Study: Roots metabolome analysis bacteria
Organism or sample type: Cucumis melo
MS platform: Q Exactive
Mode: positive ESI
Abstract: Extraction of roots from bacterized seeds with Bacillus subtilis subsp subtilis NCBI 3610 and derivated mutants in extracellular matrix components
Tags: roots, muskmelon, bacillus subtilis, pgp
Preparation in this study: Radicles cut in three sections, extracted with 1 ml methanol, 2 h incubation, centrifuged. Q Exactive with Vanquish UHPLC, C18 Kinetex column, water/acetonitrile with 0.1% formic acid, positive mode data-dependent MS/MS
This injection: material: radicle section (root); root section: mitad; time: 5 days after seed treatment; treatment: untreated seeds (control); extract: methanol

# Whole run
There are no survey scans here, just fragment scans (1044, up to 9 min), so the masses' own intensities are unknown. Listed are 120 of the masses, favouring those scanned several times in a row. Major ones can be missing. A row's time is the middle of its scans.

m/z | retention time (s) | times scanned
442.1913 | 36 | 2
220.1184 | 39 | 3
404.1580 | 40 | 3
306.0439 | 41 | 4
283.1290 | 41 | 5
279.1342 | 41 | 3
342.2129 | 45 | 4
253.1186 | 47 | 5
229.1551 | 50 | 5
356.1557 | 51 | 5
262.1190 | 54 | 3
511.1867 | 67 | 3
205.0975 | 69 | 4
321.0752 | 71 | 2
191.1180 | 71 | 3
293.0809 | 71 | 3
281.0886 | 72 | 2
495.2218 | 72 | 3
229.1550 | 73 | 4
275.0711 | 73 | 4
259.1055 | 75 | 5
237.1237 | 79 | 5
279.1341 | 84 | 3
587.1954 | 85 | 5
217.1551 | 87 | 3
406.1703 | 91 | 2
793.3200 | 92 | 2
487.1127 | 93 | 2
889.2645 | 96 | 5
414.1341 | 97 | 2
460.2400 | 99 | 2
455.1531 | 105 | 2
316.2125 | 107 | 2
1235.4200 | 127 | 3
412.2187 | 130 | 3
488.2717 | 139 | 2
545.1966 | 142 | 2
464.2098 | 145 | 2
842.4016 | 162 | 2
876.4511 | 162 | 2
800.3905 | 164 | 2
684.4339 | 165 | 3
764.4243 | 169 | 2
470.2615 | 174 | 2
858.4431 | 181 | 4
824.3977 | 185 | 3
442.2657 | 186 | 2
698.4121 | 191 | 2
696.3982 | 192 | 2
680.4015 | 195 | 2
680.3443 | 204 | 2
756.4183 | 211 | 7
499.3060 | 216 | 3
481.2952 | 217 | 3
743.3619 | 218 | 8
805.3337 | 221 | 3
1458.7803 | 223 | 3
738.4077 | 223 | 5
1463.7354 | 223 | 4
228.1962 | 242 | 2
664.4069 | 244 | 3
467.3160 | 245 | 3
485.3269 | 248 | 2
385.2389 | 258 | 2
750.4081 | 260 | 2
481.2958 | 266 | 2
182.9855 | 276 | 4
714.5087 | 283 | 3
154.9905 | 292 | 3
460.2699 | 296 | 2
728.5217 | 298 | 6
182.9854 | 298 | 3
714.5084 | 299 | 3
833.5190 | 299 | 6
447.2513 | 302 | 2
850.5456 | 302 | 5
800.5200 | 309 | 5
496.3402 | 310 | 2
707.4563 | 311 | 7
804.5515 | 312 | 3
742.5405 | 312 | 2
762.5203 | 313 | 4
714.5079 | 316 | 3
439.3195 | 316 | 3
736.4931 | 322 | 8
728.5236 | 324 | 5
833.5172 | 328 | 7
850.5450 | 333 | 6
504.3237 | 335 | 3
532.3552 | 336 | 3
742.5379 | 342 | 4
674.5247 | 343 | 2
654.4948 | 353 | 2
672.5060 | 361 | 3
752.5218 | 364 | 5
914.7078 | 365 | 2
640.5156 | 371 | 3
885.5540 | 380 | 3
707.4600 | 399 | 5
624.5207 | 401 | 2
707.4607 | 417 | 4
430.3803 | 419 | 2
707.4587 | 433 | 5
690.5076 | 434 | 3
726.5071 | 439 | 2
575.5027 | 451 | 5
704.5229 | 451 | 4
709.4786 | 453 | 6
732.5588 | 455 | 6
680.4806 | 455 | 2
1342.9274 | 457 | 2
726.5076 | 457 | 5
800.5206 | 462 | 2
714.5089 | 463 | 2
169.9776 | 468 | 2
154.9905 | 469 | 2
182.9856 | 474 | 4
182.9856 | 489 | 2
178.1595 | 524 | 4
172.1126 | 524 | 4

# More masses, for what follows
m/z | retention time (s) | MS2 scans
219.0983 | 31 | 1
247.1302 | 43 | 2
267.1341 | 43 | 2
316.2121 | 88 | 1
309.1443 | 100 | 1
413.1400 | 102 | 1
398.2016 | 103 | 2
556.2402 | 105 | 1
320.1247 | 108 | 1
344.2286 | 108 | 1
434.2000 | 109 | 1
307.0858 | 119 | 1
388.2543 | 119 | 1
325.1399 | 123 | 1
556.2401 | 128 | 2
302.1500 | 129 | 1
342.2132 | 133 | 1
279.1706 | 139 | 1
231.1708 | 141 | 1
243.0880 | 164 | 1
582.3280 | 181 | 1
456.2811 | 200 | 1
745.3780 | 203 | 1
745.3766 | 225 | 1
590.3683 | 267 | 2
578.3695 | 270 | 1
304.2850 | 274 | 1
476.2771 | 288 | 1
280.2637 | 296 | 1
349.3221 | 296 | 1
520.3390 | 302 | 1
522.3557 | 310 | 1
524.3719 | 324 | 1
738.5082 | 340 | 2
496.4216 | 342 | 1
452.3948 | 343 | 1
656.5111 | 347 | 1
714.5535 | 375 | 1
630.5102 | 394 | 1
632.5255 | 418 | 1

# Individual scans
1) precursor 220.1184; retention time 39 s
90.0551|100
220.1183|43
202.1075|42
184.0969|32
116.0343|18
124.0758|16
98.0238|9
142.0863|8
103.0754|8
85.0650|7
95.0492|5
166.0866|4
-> Neutral formula C9H17NO5 ([M+H]+); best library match pantothenic acid, SMILES CC(C)(CO)C(O)C(=O)NCCC(=O)O. A positional isomer or stereoisomer could give the same spectrum. (Organic oxygen compounds / Organooxygen compounds).
Peak assignments: 85.0650 C5H9O+; 90.0551 C3H8NO2+; 95.0492 C6H7O+; 98.0238 C4H4NO2+; 103.0754 C5H11O2+ (*C(O)C(C)(C)CO); 116.0343 C4H6NO3+ (*C(=O)NCCC(=O)O); 124.0758 C7H10NO+; 142.0863 C7H12NO2+ (C2H6O3 lost); 166.0866 C9H12NO2+ (3 H2O lost); 184.0969 C9H14NO3+ (2 H2O lost); 202.1075 C9H16NO4+ (H2O lost); 220.1183 precursor

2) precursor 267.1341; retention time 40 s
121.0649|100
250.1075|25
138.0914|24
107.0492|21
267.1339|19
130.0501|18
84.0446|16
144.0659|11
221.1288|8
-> [M+H]+ of C13H18N2O4, probably gamma-glutamyltyramine, NC(CCC(=O)NCCc1ccc(O)cc1)C(=O)O. Likely class: Carboxylic acids and derivatives.
Peak assignments: 84.0446 C4H6NO+; 107.0492 C7H7O+ hydroxybenzyl; 121.0649 C8H9O+ (*CCc1ccc(O)cc1); 130.0501 C5H8NO3+ (*C(=O)CCC(N)C(=O)O); 138.0914 C8H12NO+ (*NCCc1ccc(O)cc1); 144.0659 C6H10NO3+; 221.1288 C12H17N2O2+ (CH2O2 lost); 250.1075 C13H16NO4+ (NH3 lost); 267.1339 precursor
Chance of each structure for C13H18N2O4 [M+H]+: gamma-glutamyltyramine, NC(CCC(=O)NCCc1ccc(O)cc1)C(=O)O 71%; NC(=O)CCC(NCCc1ccc(O)cc1)C(=O)O 3%; something else 26%

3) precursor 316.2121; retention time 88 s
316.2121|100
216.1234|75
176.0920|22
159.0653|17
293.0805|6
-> [M+H]+ of C16H29NO5; best candidate, uncertain: COC(=O)CCC(=O)OCCN1C(C)(C)CC(O)CC1(C)C.
Peak assignments: 159.0653 C7H11O4+; 176.0920 C7H14NO4+; 216.1234 C10H18NO4+; 316.2121 precursor
Chance of each structure for C16H29NO5 [M+H]+: COC(=O)CCC(=O)OCCN1C(C)(C)CC(O)CC1(C)C 65%; C=C(CC(=O)OC)OOCCN1C(C)(C)CC(O)CC1(C)C 6%; COC(=O)CCC(=O)OCCN1C(C)(C)CCC(O)C1(C)C 3%; something else 26%

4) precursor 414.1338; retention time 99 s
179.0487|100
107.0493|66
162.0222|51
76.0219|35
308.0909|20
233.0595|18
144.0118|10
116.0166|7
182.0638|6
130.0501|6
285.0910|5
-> [M+H]+ of C17H23N3O7S; a weak lead is S-(4-Hydroxybenzyl)glutathione, NC(CCC(=O)NC(CSCc1ccc(O)cc1)C(=O)NCC(=O)O)C(=O)O or something close to it. Likely class: Carboxylic acids and derivatives.
Peak assignments: 76.0219 C2H6NS+; 107.0493 C7H7O+; 116.0166 C4H6NOS+; 130.0501 C5H8NO3+; 144.0118 C5H6NO2S+; 162.0222 C5H8NO3S+; 182.0638 C9H12NOS+; 285.0910 C12H17N2O4S+; 308.0909 C10H18N3O6S+
Chance of each structure for C17H23N3O7S [M+H]+: S-(4-Hydroxybenzyl)glutathione, NC(CCC(=O)NC(CSCc1ccc(O)cc1)C(=O)NCC(=O)O)C(=O)O 17%; NC(CCC(=O)NC(CSCc1ccccc1O)C(=O)NCC(=O)O)C(=O)O 3%; something else 80%

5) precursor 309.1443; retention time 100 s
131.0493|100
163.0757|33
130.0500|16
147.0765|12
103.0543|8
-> Level 2: C15H20N2O5 | [M+H]+ | COc1cc(C=CCNC(CCC(N)=O)C(=O)O)ccc1O A positional isomer or stereoisomer could give the same spectrum.
Peak assignments: 103.0543 C8H7+; 130.0500 C5H8NO3+ (*C(CCC(N)=O)C(=O)O); 131.0493 C9H7O+; 147.0765 C5H11N2O3+ (*NC(CCC(N)=O)C(=O)O); 163.0757 C10H11O2+ (*CC=Cc1ccc(O)c(OC)c1)

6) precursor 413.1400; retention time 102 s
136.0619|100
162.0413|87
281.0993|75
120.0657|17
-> [M+H]+ of C15H20N6O8, probably N6-Threonylcarbamoyladenosine, CC(O)C(NC(=O)Nc1ncnc2c1ncn2C1OC(CO)C(O)C1O)C(=O)O. Likely class: Purine nucleosides.
Peak assignments: 120.0657 C4H10NO3+ (*NC(C(=O)O)C(C)O); 136.0619 C5H6N5+ protonated adenine; 162.0413 C6H4N5O+; 281.0993 C10H13N6O4+ (*n1cnc2c(NC(=O)NC(C(=O)O)C(C)O)ncnc21)
Chance of each structure for C15H20N6O8 [M+H]+: N6-Threonylcarbamoyladenosine, CC(O)C(NC(=O)Nc1ncnc2c1ncn2C1OC(CO)C(O)C1O)C(=O)O 76%; something else 24%

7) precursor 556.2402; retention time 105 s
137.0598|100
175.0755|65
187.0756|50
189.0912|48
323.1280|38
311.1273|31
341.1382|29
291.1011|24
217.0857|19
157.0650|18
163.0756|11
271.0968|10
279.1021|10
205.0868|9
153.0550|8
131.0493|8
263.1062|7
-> Level 2: C26H34O12 | [M+NH4]+ | COc1cc(C(O)C2COC(c3ccc(OC4OC(CO)C(O)C(O)C4O)c(OC)c3)C2CO)ccc1O Regioisomers cannot be ruled out by MS2. (Lignans, neolignans and related compounds / Lignan glycosides).
Peak assignments: 137.0598 C8H9O2+; 153.0550 C8H9O3+; 157.0650 C11H9O+; 163.0756 C10H11O2+; 175.0755 C11H11O2+; 187.0756 C12H11O2+; 189.0912 C12H13O2+; 205.0868 C12H13O3+; 217.0857 C13H13O3+; 271.0968 C16H15O4+; 279.1021 C18H15O3+; 291.1011 C19H15O3+

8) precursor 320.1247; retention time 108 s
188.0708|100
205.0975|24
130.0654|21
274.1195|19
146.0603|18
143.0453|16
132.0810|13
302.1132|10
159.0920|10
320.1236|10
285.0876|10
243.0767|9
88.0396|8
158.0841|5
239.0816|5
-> [M+H]+ of C15H17N3O5; a weak lead is aspartyltryptophan, NC(CC(=O)O)C(=O)NC(Cc1c[nH]c2ccccc12)C(=O)O or something close to it. Likely class: Carboxylic acids and derivatives.
Peak assignments: 88.0396 C3H6NO2+; 130.0654 C9H8N+; 132.0810 C9H10N+; 143.0453 C5H7N2O3+; 146.0603 C9H8NO+; 159.0920 C10H11N2+; 188.0708 C11H10NO2+; 205.0975 C11H13N2O2+; 239.0816 C14H11N2O2+; 243.0767 C13H11N2O3+ (C2H7NO2 lost); 274.1195 C14H16N3O3+ (CH2O2 lost); 285.0876 C15H13N2O4+ (H2O + NH3 lost); 302.1132 C15H16N3O4+ (H2O lost); 320.1236 precursor

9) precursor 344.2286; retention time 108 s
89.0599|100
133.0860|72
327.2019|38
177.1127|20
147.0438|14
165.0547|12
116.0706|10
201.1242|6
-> C14H30O8, seen as [M+NH4]+; assigned to heptaethylene glycol, OCCOCCOCCOCCOCCOCCOCCO. Likely class: Organooxygen compounds.
Peak assignments: 89.0599 C4H9O2+ (*CCOCCO); 133.0860 C6H13O3+ (*CCOCCOCCO); 147.0438 C9H7O2+; 165.0547 C9H9O3+; 177.1127 C8H17O4+ (*CCOCCOCCOCCO); 327.2019 C14H31O8+ (NH3 lost)
Chance of each structure for C14H30O8 [M+NH4]+: heptaethylene glycol, OCCOCCOCCOCCOCCOCCOCCO 94%; something else 6%

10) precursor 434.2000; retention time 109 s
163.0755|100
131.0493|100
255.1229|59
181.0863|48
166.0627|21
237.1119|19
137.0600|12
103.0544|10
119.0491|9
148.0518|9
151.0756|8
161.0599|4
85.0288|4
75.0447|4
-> [M+NH4]+ of C19H28O10; a weak lead is COc1cc(C=CCO)ccc1OC(CO)COC1OC(CO)C(O)C(O)C1O or something close to it.
Peak assignments: 75.0447 C3H7O2+; 85.0288 C4H5O2+; 103.0544 C8H7+; 119.0491 C8H7O+; 131.0493 C9H7O+; 137.0600 C8H9O2+; 151.0756 C9H11O2+; 161.0599 C10H9O2+; 163.0755 C10H11O2+; 166.0627 C9H10O3+•; 181.0863 C10H13O3+; 237.1119 C13H17O4+; 255.1229 C13H19O5+
Chance of each structure for C19H28O10 [M+NH4]+: COc1cc(C=CCO)ccc1OC(CO)COC1OC(CO)C(O)C(O)C1O 28%; COc1cc(C=CCOC(CO)COC2OC(CO)C(O)C(O)C2O)ccc1O 13%; something else 59%

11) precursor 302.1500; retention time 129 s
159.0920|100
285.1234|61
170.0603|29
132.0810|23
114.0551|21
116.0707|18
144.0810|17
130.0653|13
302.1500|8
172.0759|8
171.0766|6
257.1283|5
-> [M+H]+, C16H19N3O3, NC(Cc1c[nH]c2ccccc12)C(=O)N1CCCC1C(=O)O, trp-pro [level 2]. Compound class: Organic acids and derivatives > Carboxylic acids and derivatives.
Peak assignments: 132.0810 C9H10N+ (*Cc1c[nH]c2ccccc12); 144.0810 C10H10N+; 159.0920 C10H11N2+ tryptophan immonium; 170.0603 C11H8NO+; 257.1283 C15H17N2O2+ (CH3NO lost); 285.1234 C16H17N2O3+ (NH3 lost); 302.1500 precursor

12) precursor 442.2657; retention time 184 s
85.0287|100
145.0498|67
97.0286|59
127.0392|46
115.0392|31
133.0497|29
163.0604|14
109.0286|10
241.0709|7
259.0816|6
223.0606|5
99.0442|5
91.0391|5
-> Putatively 2-octoxy-6-[[(2S,3R,4S,5R)-3,4,5-trihydroxyoxan-2-yl]oxymethyl]oxane-3,4,5-triol (C19H36O10, [M+NH4]+): CCCCCCCCOC1OC(COC2OCC(O)C(O)C2O)C(O)C(O)C1O A positional isomer or stereoisomer could give the same spectrum. (Lipids and lipid-like molecules > Fatty Acyls).
Peak assignments: 85.0287 C4H5O2+; 91.0391 C3H7O3+; 97.0286 C5H5O2+; 99.0442 C5H7O2+; 109.0286 C6H5O2+; 115.0392 C5H7O3+; 127.0392 C6H7O3+; 133.0497 C5H9O4+; 145.0498 C6H9O4+; 163.0604 C6H11O5+; 223.0606 C11H11O5+; 241.0709 C11H13O6+

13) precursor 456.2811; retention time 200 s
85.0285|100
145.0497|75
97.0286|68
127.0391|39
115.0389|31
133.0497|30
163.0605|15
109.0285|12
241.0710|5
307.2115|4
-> [M+NH4]+ of C20H38O10; a weak lead is CCCCCCCCOC1OC(COC2OC(C)C(O)C(O)C2O)C(O)C(O)C1O or something close to it. Likely class: Fatty Acyls.
Peak assignments: 85.0285 C4H5O2+; 97.0286 C5H5O2+; 109.0285 C6H5O2+; 115.0389 C5H7O3+; 127.0391 C6H7O3+; 133.0497 C5H9O4+; 145.0497 C6H9O4+; 163.0605 C6H11O5+; 241.0710 C11H13O6+; 307.2115 C15H31O6+

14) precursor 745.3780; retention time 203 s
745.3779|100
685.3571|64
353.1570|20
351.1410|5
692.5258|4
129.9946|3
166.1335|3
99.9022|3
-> [M+Na]+ of C38H58O13; a weak lead is CC(=O)OC(C)(C)C=CC(=O)C(C)(O)C1C(O)CC2(C)C3CC=C4C(CC(OC5OC(CO)C(O)C(O)C5O)C(O)C4(C)C)C3(C)C(=O)CC12C or something close to it. Likely class: Steroids and steroid derivatives.
Peak assignments: 351.1410 C16H24NaO7+; 353.1570 C16H26NaO7+; 685.3571 C36H54NaO11+ (C2H4O2 lost); 745.3779 precursor
Chance of each structure for C38H58O13 [M+Na]+: CC(=O)OC(C)(C)C=CC(=O)C(C)(O)C1C(O)CC2(C)C3CC=C4C(CC(OC5OC(CO)C(O)C(O)C5O)C(O)C4(C)C)C3(C)C(=O)CC12C 37%; CC(=O)OC(C)(C)C=CC(=O)C(C)(O)C1C(O)CC2(C)C3CC=C4C(CC(O)C(OC5OC(CO)C(O)C(O)C5O)C4(C)C)C3(C)C(=O)CC12C (in silico) 4%; something else 59%

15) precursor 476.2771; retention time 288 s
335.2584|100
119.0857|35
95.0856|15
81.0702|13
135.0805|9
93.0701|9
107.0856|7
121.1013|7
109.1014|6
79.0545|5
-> lysophosphatidylethanolamine; LPE 18:3; C23H42NO7P; [M+H]+. The chain is known only by its carbons and double bonds.
Peak assignments: 79.0545 C6H7+; 81.0702 C6H9+; 93.0701 C7H9+; 95.0856 C7H11+; 107.0856 C8H11+; 109.1014 C8H13+; 119.0857 C9H11+; 121.1013 C9H13+; 135.0805 C9H11O+; 335.2584 C21H35O3+

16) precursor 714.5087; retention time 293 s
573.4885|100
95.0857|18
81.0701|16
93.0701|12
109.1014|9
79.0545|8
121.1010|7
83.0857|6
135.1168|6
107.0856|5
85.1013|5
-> Fragments are those of a phosphatidylethanolamine. Mass fits PE 34:3, C39H72NO8P, as [M+H]+.
Peak assignments: 79.0545 C6H7+; 81.0701 C6H9+; 83.0857 C6H11+; 85.1013 C6H13+; 93.0701 C7H9+; 95.0857 C7H11+; 107.0856 C8H11+; 109.1014 C8H13+; 121.1010 C9H13+; 135.1168 C10H15+; 573.4885 C37H65O4+

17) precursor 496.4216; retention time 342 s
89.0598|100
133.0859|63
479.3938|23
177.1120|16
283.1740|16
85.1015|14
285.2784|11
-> [M+NH4]+ of C26H54O7; a weak lead is 3,6,9,12,15,18-Hexaoxadotriacontan-1-ol, CCCCCCCCCCCCCCOCCOCCOCCOCCOCCOCCO or something close to it. Likely class: Organooxygen compounds.
Peak assignments: 85.1015 C6H13+; 479.3938 C26H55O7+ (NH3 lost)

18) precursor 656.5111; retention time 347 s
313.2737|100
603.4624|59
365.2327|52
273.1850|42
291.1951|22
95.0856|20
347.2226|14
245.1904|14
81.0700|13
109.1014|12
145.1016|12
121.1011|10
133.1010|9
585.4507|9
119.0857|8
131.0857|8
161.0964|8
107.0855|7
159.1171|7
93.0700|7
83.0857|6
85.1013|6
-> [M+NH4]+ of C37H66O8; a weak lead is CCCCCCCCCCCCCCCC(=O)OCC(CO)OC(=O)CC=CCC1C(O)CC(O)C1C=CC(O)CCCCC or something close to it. Likely class: Fatty Acyls.
Peak assignments: 81.0700 C6H9+; 83.0857 C6H11+; 85.1013 C6H13+; 93.0700 C7H9+; 95.0856 C7H11+; 107.0855 C8H11+; 109.1014 C8H13+; 119.0857 C9H11+; 121.1011 C9H13+; 131.0857 C10H11+; 133.1010 C10H13+; 145.1016 C11H13+; 159.1171 C12H15+; 161.0964 C11H13O+; 245.1904 C17H25O+; 273.1850 C18H25O2+; 291.1951 C18H27O3+; 313.2737 C19H37O3+; 347.2226 C21H31O4+; 585.4507 C37H61O5+; 603.4624 C37H63O6+ (2 H2O + NH3 lost)
Chance of each structure for C37H66O8 [M+NH4]+: CCCCCCCCCCCCCCCC(=O)OCC(CO)OC(=O)CC=CCC1C(O)CC(O)C1C=CC(O)CCCCC 11%; CCCCCCCCCCCCCCCC(=O)OC(CO)COC(=O)CC=CCC1C(O)CC(O)C1C=CC(O)CCCCC 9%; CCCCCC(O)C=CC1C(O)CC(O)C1CC=CCC(=O)OC(CO)COC(=O)CCCCCCCCCCCCC(C)C 4%; CCCCCC(O)C=CC1C(O)CC(O)C1CC=CCC(=O)OCC(CO)OC(=O)CCCCCCCCCCCCC(C)C 4%; something else 72%

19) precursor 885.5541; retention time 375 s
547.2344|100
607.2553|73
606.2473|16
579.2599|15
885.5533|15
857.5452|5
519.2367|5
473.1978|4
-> [M+H]+ of C55H72N4O6; a weak lead is Pheophytin-b, C=Cc1c(C)c2cc3nc(c4c5[nH]c(cc6nc(cc1[nH]2)C(C=O)=C6CC)c(C)c5C(=O)C4C(=O)OC)C(CCC(=O)OCC=C(C)CCCC(C)CCCC(C)CCCC(C)C)C3C or something close to it. Likely class: Tetrapyrroles and derivatives.
Peak assignments: 547.2344 C33H31N4O4+; 579.2599 C34H35N4O5+; 606.2473 C35H34N4O6+•; 607.2553 C35H35N4O6+; 885.5533 precursor

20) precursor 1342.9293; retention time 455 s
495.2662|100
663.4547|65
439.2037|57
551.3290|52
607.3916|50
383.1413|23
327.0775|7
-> [2M+NH4]+ of C42H63O4P; best candidate, uncertain: Tris(2,4-di-tert-butylphenyl)phosphate, CC(C)(C)c1ccc(OP(=O)(Oc2ccc(C(C)(C)C)cc2C(C)(C)C)Oc2ccc(C(C)(C)C)cc2C(C)(C)C)c(C(C)(C)C)c1. Another ion of the same compound would help confirm this.
Peak assignments: 383.1413 C22H24O4P+; 439.2037 C26H32O4P+

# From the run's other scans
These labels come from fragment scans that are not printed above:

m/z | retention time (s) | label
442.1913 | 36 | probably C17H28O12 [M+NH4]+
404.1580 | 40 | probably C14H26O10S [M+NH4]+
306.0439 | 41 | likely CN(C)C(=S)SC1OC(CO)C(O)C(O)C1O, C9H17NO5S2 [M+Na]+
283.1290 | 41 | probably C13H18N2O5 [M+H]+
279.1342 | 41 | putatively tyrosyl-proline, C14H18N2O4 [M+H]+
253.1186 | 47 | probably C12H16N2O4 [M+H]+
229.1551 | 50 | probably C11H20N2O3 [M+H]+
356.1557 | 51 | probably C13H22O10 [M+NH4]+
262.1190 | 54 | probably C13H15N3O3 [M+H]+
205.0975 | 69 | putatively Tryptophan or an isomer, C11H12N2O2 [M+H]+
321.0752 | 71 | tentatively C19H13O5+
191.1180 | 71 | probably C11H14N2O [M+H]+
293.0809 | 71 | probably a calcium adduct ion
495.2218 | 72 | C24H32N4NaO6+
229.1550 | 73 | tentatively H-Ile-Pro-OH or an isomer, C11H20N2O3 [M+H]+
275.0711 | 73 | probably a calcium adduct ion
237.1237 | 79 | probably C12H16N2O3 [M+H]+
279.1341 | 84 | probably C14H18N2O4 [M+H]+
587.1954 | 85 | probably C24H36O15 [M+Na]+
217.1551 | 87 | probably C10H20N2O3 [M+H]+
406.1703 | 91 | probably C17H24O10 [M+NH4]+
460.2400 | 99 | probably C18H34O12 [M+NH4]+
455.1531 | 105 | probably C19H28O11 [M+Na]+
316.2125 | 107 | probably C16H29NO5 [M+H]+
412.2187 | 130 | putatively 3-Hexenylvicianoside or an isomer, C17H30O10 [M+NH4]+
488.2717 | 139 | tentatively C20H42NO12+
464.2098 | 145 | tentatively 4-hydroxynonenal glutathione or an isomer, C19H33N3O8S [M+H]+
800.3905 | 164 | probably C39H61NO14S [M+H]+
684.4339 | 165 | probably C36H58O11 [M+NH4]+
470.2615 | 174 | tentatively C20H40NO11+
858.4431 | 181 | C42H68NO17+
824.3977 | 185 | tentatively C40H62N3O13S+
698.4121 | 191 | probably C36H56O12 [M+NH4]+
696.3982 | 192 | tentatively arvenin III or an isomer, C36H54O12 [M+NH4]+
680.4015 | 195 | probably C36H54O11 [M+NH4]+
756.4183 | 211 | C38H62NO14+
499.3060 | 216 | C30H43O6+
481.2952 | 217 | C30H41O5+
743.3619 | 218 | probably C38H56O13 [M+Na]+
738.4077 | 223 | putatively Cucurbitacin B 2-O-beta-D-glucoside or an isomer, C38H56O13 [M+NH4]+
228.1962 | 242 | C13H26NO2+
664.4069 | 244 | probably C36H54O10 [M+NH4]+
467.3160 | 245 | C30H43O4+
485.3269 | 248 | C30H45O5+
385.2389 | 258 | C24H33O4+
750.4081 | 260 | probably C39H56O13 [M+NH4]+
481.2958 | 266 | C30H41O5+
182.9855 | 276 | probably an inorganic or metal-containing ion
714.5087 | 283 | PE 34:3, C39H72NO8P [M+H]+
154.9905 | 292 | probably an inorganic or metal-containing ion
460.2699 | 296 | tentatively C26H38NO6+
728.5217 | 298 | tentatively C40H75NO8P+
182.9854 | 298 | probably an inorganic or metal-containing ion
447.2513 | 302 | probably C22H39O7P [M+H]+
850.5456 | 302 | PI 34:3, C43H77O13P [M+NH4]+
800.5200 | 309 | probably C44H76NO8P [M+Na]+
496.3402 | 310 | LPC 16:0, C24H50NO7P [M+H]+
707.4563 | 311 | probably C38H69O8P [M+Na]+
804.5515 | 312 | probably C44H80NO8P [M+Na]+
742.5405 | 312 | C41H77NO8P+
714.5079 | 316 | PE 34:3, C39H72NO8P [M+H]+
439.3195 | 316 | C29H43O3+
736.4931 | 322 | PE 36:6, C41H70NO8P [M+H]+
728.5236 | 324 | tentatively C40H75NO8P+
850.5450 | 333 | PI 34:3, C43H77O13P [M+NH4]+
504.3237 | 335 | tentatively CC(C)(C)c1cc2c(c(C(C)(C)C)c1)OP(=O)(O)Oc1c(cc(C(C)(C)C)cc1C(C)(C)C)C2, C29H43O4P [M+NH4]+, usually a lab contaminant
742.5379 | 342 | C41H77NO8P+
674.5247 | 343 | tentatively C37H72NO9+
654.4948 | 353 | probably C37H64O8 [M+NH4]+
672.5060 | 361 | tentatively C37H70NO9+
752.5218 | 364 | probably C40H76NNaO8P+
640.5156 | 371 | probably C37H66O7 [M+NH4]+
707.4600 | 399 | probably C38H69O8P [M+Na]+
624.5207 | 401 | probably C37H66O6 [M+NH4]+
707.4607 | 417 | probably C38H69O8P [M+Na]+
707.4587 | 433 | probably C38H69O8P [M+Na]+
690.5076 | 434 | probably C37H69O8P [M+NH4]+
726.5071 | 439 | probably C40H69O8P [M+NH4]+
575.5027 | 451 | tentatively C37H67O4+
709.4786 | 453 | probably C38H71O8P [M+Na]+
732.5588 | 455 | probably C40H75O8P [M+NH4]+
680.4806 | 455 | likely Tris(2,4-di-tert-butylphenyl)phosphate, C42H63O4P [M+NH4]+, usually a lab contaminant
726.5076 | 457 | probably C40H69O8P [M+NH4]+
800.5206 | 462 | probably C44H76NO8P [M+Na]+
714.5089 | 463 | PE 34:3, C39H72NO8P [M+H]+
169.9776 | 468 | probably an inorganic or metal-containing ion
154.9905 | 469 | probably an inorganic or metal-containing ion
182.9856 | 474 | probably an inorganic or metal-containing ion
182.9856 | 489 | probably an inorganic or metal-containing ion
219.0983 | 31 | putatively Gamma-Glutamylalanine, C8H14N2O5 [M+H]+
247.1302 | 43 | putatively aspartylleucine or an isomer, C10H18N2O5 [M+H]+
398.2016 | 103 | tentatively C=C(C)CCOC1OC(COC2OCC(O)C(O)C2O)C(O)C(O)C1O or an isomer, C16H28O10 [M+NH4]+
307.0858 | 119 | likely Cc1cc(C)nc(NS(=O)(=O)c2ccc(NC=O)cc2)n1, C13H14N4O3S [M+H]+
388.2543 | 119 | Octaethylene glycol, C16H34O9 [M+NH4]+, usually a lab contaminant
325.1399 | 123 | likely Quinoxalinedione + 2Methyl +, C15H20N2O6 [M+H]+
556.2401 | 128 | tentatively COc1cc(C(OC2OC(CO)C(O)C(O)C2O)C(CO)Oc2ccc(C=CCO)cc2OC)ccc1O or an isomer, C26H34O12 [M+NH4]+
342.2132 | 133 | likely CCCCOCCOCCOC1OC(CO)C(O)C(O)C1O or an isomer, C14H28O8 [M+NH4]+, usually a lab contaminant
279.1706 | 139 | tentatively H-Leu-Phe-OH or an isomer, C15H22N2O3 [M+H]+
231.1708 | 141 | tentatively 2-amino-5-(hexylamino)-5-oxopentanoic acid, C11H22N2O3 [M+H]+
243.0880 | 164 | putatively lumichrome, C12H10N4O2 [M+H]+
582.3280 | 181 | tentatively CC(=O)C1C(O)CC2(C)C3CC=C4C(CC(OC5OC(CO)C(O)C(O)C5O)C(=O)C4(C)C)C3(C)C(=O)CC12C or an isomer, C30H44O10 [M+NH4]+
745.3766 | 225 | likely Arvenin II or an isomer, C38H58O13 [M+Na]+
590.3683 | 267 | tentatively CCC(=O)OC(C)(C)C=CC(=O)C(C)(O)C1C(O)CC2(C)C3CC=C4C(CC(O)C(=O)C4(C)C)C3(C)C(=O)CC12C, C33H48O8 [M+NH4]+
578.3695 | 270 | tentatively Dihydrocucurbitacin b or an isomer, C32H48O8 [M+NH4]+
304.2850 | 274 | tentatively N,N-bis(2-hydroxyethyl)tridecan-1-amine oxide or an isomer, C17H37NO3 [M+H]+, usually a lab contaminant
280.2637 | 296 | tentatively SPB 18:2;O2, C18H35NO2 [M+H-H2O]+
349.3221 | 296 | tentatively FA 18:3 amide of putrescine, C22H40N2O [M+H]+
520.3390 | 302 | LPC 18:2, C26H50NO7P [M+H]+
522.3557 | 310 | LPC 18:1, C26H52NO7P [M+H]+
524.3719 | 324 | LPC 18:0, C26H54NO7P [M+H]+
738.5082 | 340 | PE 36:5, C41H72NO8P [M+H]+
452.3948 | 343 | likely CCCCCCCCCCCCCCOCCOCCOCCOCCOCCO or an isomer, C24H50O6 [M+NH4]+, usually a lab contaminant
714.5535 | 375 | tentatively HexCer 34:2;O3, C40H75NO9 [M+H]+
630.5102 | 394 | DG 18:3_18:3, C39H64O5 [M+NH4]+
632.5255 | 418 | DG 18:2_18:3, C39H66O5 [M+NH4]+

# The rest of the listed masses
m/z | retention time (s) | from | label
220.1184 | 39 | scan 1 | putatively pantothenic acid, C9H17NO5 [M+H]+
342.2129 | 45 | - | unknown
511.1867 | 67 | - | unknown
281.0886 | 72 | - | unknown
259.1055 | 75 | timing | probably [M+Na]+ of the molecule that gives 237.1237 (C12H16N2O3)
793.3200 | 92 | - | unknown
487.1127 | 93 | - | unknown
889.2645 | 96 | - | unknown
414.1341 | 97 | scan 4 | tentatively S-(4-Hydroxybenzyl)glutathione or an isomer, C17H23N3O7S [M+H]+
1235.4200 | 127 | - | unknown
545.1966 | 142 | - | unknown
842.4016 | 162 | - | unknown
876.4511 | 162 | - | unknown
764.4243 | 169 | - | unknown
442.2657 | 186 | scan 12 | putatively 2-octoxy-6-[[(2S,3R,4S,5R)-3,4,5-trihydroxyoxan-2-yl]oxymethyl]oxane-3,4,5-triol or an isomer, C19H36O10 [M+NH4]+
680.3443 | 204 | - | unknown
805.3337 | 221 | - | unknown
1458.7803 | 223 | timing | probably [2M+NH4]+ of the molecule that gives 738.4077 (putatively Cucurbitacin B 2-O-beta-D-glucoside or an isomer)
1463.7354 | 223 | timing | probably [2M+Na]+ of the molecule that gives 738.4077 (putatively Cucurbitacin B 2-O-beta-D-glucoside or an isomer)
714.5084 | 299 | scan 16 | PE 34:3, C39H72NO8P [M+H]+
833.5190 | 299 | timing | probably [M+H]+ of the molecule that gives 850.5456 (PI 34:3)
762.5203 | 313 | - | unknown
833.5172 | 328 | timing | probably [M+H]+ of the molecule that gives 850.5450 (PI 34:3)
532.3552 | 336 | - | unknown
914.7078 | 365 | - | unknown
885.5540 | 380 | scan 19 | tentatively Pheophytin-b or an isomer, C55H72N4O6 [M+H]+
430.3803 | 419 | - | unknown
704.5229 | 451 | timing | probably [M+NH4]+ of the molecule that gives 709.4786 (C38H71O8P)
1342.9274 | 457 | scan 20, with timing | probably [2M+NH4]+ of the molecule that gives 680.4806 (likely Tris(2,4-di-tert-butylphenyl)phosphate), usually a lab contaminant
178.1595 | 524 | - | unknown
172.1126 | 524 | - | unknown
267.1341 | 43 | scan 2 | likely gamma-glutamyltyramine, C13H18N2O4 [M+H]+
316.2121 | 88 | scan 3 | tentatively COC(=O)CCC(=O)OCCN1C(C)(C)CC(O)CC1(C)C, C16H29NO5 [M+H]+, usually a lab contaminant
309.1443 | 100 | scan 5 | putatively COc1cc(C=CCNC(CCC(N)=O)C(=O)O)ccc1O, C15H20N2O5 [M+H]+
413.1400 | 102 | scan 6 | likely N6-Threonylcarbamoyladenosine, C15H20N6O8 [M+H]+
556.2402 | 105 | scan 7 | putatively COc1cc(C(O)C2COC(c3ccc(OC4OC(CO)C(O)C(O)C4O)c(OC)c3)C2CO)ccc1O or an isomer, C26H34O12 [M+NH4]+
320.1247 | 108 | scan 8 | tentatively aspartyltryptophan or an isomer, C15H17N3O5 [M+H]+
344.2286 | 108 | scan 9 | heptaethylene glycol, C14H30O8 [M+NH4]+, usually a lab contaminant
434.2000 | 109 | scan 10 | tentatively COc1cc(C=CCO)ccc1OC(CO)COC1OC(CO)C(O)C(O)C1O or an isomer, C19H28O10 [M+NH4]+
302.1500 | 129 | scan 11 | putatively trp-pro, C16H19N3O3 [M+H]+
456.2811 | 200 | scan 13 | tentatively CCCCCCCCOC1OC(COC2OC(C)C(O)C(O)C2O)C(O)C(O)C1O or an isomer, C20H38O10 [M+NH4]+
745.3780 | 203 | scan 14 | tentatively CC(=O)OC(C)(C)C=CC(=O)C(C)(O)C1C(O)CC2(C)C3CC=C4C(CC(OC5OC(CO)C(O)C(O)C5O)C(O)C4(C)C)C3(C)C(=O)CC12C or an isomer, C38H58O13 [M+Na]+
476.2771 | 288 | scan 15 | LPE 18:3, C23H42NO7P [M+H]+
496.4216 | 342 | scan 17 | tentatively 3,6,9,12,15,18-Hexaoxadotriacontan-1-ol or an isomer, C26H54O7 [M+NH4]+, usually a lab contaminant
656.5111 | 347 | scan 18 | tentatively CCCCCCCCCCCCCCCC(=O)OCC(CO)OC(=O)CC=CCC1C(O)CC(O)C1C=CC(O)CCCCC or an isomer, C37H66O8 [M+NH4]+

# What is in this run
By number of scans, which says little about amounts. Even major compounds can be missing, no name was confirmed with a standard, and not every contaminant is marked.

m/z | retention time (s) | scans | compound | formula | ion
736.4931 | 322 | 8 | PE 36:6 | C41H70NO8P | [M+H]+
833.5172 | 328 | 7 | PI 34:3 | C43H77O13P | probably [M+H]+
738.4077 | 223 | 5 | putatively Cucurbitacin B 2-O-beta-D-glucoside or an isomer | C38H56O13 | [M+NH4]+
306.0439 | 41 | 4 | likely CN(C)C(=S)SC1OC(CO)C(O)C(O)C1O | C9H17NO5S2 | [M+Na]+
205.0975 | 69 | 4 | putatively Tryptophan or an isomer | C11H12N2O2 | [M+H]+
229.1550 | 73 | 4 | tentatively H-Ile-Pro-OH or an isomer | C11H20N2O3 | [M+H]+
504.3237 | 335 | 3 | tentatively CC(C)(C)c1cc2c(c(C(C)(C)C)c1)OP(=O)(O)Oc1c(cc(C(C)(C)C)cc1C(C)(C)C)C2, usually a lab contaminant | C29H43O4P | [M+NH4]+
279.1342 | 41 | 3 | putatively tyrosyl-proline | C14H18N2O4 | [M+H]+
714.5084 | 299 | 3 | PE 34:3 | C39H72NO8P | [M+H]+
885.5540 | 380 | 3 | tentatively Pheophytin-b or an isomer | C55H72N4O6 | [M+H]+
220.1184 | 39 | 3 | putatively pantothenic acid | C9H17NO5 | [M+H]+
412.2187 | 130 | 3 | putatively 3-Hexenylvicianoside or an isomer | C17H30O10 | [M+NH4]+
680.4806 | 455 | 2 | likely Tris(2,4-di-tert-butylphenyl)phosphate, usually a lab contaminant | C42H63O4P | [M+NH4]+
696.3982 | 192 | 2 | tentatively arvenin III or an isomer | C36H54O12 | [M+NH4]+
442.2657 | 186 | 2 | putatively 2-octoxy-6-[[(2S,3R,4S,5R)-3,4,5-trihydroxyoxan-2-yl]oxymethyl]oxane-3,4,5-triol or an isomer | C19H36O10 | [M+NH4]+
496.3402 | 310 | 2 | LPC 16:0 | C24H50NO7P | [M+H]+
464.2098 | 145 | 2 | tentatively 4-hydroxynonenal glutathione or an isomer | C19H33N3O8S | [M+H]+
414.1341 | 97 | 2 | tentatively S-(4-Hydroxybenzyl)glutathione or an isomer | C17H23N3O7S | [M+H]+
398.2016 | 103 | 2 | tentatively C=C(C)CCOC1OC(COC2OCC(O)C(O)C2O)C(O)C(O)C1O or an isomer | C16H28O10 | [M+NH4]+
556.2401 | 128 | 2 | tentatively COc1cc(C(OC2OC(CO)C(O)C(O)C2O)C(CO)Oc2ccc(C=CCO)cc2OC)ccc1O or an isomer | C26H34O12 | [M+NH4]+
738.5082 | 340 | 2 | PE 36:5 | C41H72NO8P | [M+H]+
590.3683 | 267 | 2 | tentatively CCC(=O)OC(C)(C)C=CC(=O)C(C)(O)C1C(O)CC2(C)C3CC=C4C(CC(O)C(=O)C4(C)C)C3(C)C(=O)CC12C | C33H48O8 | [M+NH4]+
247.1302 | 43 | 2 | putatively aspartylleucine or an isomer | C10H18N2O5 | [M+H]+
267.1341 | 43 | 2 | likely gamma-glutamyltyramine | C13H18N2O4 | [M+H]+
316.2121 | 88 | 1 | tentatively COC(=O)CCC(=O)OCCN1C(C)(C)CC(O)CC1(C)C, usually a lab contaminant | C16H29NO5 | [M+H]+
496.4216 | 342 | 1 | tentatively 3,6,9,12,15,18-Hexaoxadotriacontan-1-ol or an isomer, usually a lab contaminant | C26H54O7 | [M+NH4]+
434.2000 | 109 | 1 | tentatively COc1cc(C=CCO)ccc1OC(CO)COC1OC(CO)C(O)C(O)C1O or an isomer | C19H28O10 | [M+NH4]+
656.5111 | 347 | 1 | tentatively CCCCCCCCCCCCCCCC(=O)OCC(CO)OC(=O)CC=CCC1C(O)CC(O)C1C=CC(O)CCCCC or an isomer | C37H66O8 | [M+NH4]+
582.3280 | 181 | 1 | tentatively CC(=O)C1C(O)CC2(C)C3CC=C4C(CC(OC5OC(CO)C(O)C(O)C5O)C(=O)C4(C)C)C3(C)C(=O)CC12C or an isomer | C30H44O10 | [M+NH4]+
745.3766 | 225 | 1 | likely Arvenin II or an isomer | C38H58O13 | [M+Na]+
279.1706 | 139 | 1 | tentatively H-Leu-Phe-OH or an isomer | C15H22N2O3 | [M+H]+
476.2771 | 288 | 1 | LPE 18:3 | C23H42NO7P | [M+H]+
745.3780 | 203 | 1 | tentatively CC(=O)OC(C)(C)C=CC(=O)C(C)(O)C1C(O)CC2(C)C3CC=C4C(CC(OC5OC(CO)C(O)C(O)C5O)C(O)C4(C)C)C3(C)C(=O)CC12C or an isomer | C38H58O13 | [M+Na]+
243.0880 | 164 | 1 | putatively lumichrome | C12H10N4O2 | [M+H]+
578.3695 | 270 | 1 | tentatively Dihydrocucurbitacin b or an isomer | C32H48O8 | [M+NH4]+
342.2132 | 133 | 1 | likely CCCCOCCOCCOC1OC(CO)C(O)C(O)C1O or an isomer, usually a lab contaminant | C14H28O8 | [M+NH4]+
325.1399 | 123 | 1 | likely Quinoxalinedione + 2Methyl + | C15H20N2O6 | [M+H]+
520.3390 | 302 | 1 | LPC 18:2 | C26H50NO7P | [M+H]+
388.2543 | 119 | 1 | Octaethylene glycol, usually a lab contaminant | C16H34O9 | [M+NH4]+
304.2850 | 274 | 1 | tentatively N,N-bis(2-hydroxyethyl)tridecan-1-amine oxide or an isomer, usually a lab contaminant | C17H37NO3 | [M+H]+
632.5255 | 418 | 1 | DG 18:2_18:3 | C39H66O5 | [M+NH4]+
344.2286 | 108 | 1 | heptaethylene glycol, usually a lab contaminant | C14H30O8 | [M+NH4]+
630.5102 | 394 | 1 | DG 18:3_18:3 | C39H64O5 | [M+NH4]+
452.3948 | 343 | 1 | likely CCCCCCCCCCCCCCOCCOCCOCCOCCOCCO or an isomer, usually a lab contaminant | C24H50O6 | [M+NH4]+
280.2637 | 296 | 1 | tentatively SPB 18:2;O2 | C18H35NO2 | [M+H-H2O]+
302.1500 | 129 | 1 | putatively trp-pro | C16H19N3O3 | [M+H]+
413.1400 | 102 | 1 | likely N6-Threonylcarbamoyladenosine | C15H20N6O8 | [M+H]+
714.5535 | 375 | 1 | tentatively HexCer 34:2;O3 | C40H75NO9 | [M+H]+
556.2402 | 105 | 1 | putatively COc1cc(C(O)C2COC(c3ccc(OC4OC(CO)C(O)C(O)C4O)c(OC)c3)C2CO)ccc1O or an isomer | C26H34O12 | [M+NH4]+
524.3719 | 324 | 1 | LPC 18:0 | C26H54NO7P | [M+H]+
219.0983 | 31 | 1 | putatively Gamma-Glutamylalanine | C8H14N2O5 | [M+H]+
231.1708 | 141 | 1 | tentatively 2-amino-5-(hexylamino)-5-oxopentanoic acid | C11H22N2O3 | [M+H]+
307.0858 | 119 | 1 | likely Cc1cc(C)nc(NS(=O)(=O)c2ccc(NC=O)cc2)n1 | C13H14N4O3S | [M+H]+
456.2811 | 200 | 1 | tentatively CCCCCCCCOC1OC(COC2OC(C)C(O)C(O)C2O)C(O)C(O)C1O or an isomer | C20H38O10 | [M+NH4]+
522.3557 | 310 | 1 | LPC 18:1 | C26H52NO7P | [M+H]+
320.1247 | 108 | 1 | tentatively aspartyltryptophan or an isomer | C15H17N3O5 | [M+H]+
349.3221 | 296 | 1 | tentatively FA 18:3 amide of putrescine | C22H40N2O | [M+H]+
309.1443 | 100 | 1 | putatively COc1cc(C=CCNC(CCC(N)=O)C(=O)O)ccc1O | C15H20N2O5 | [M+H]+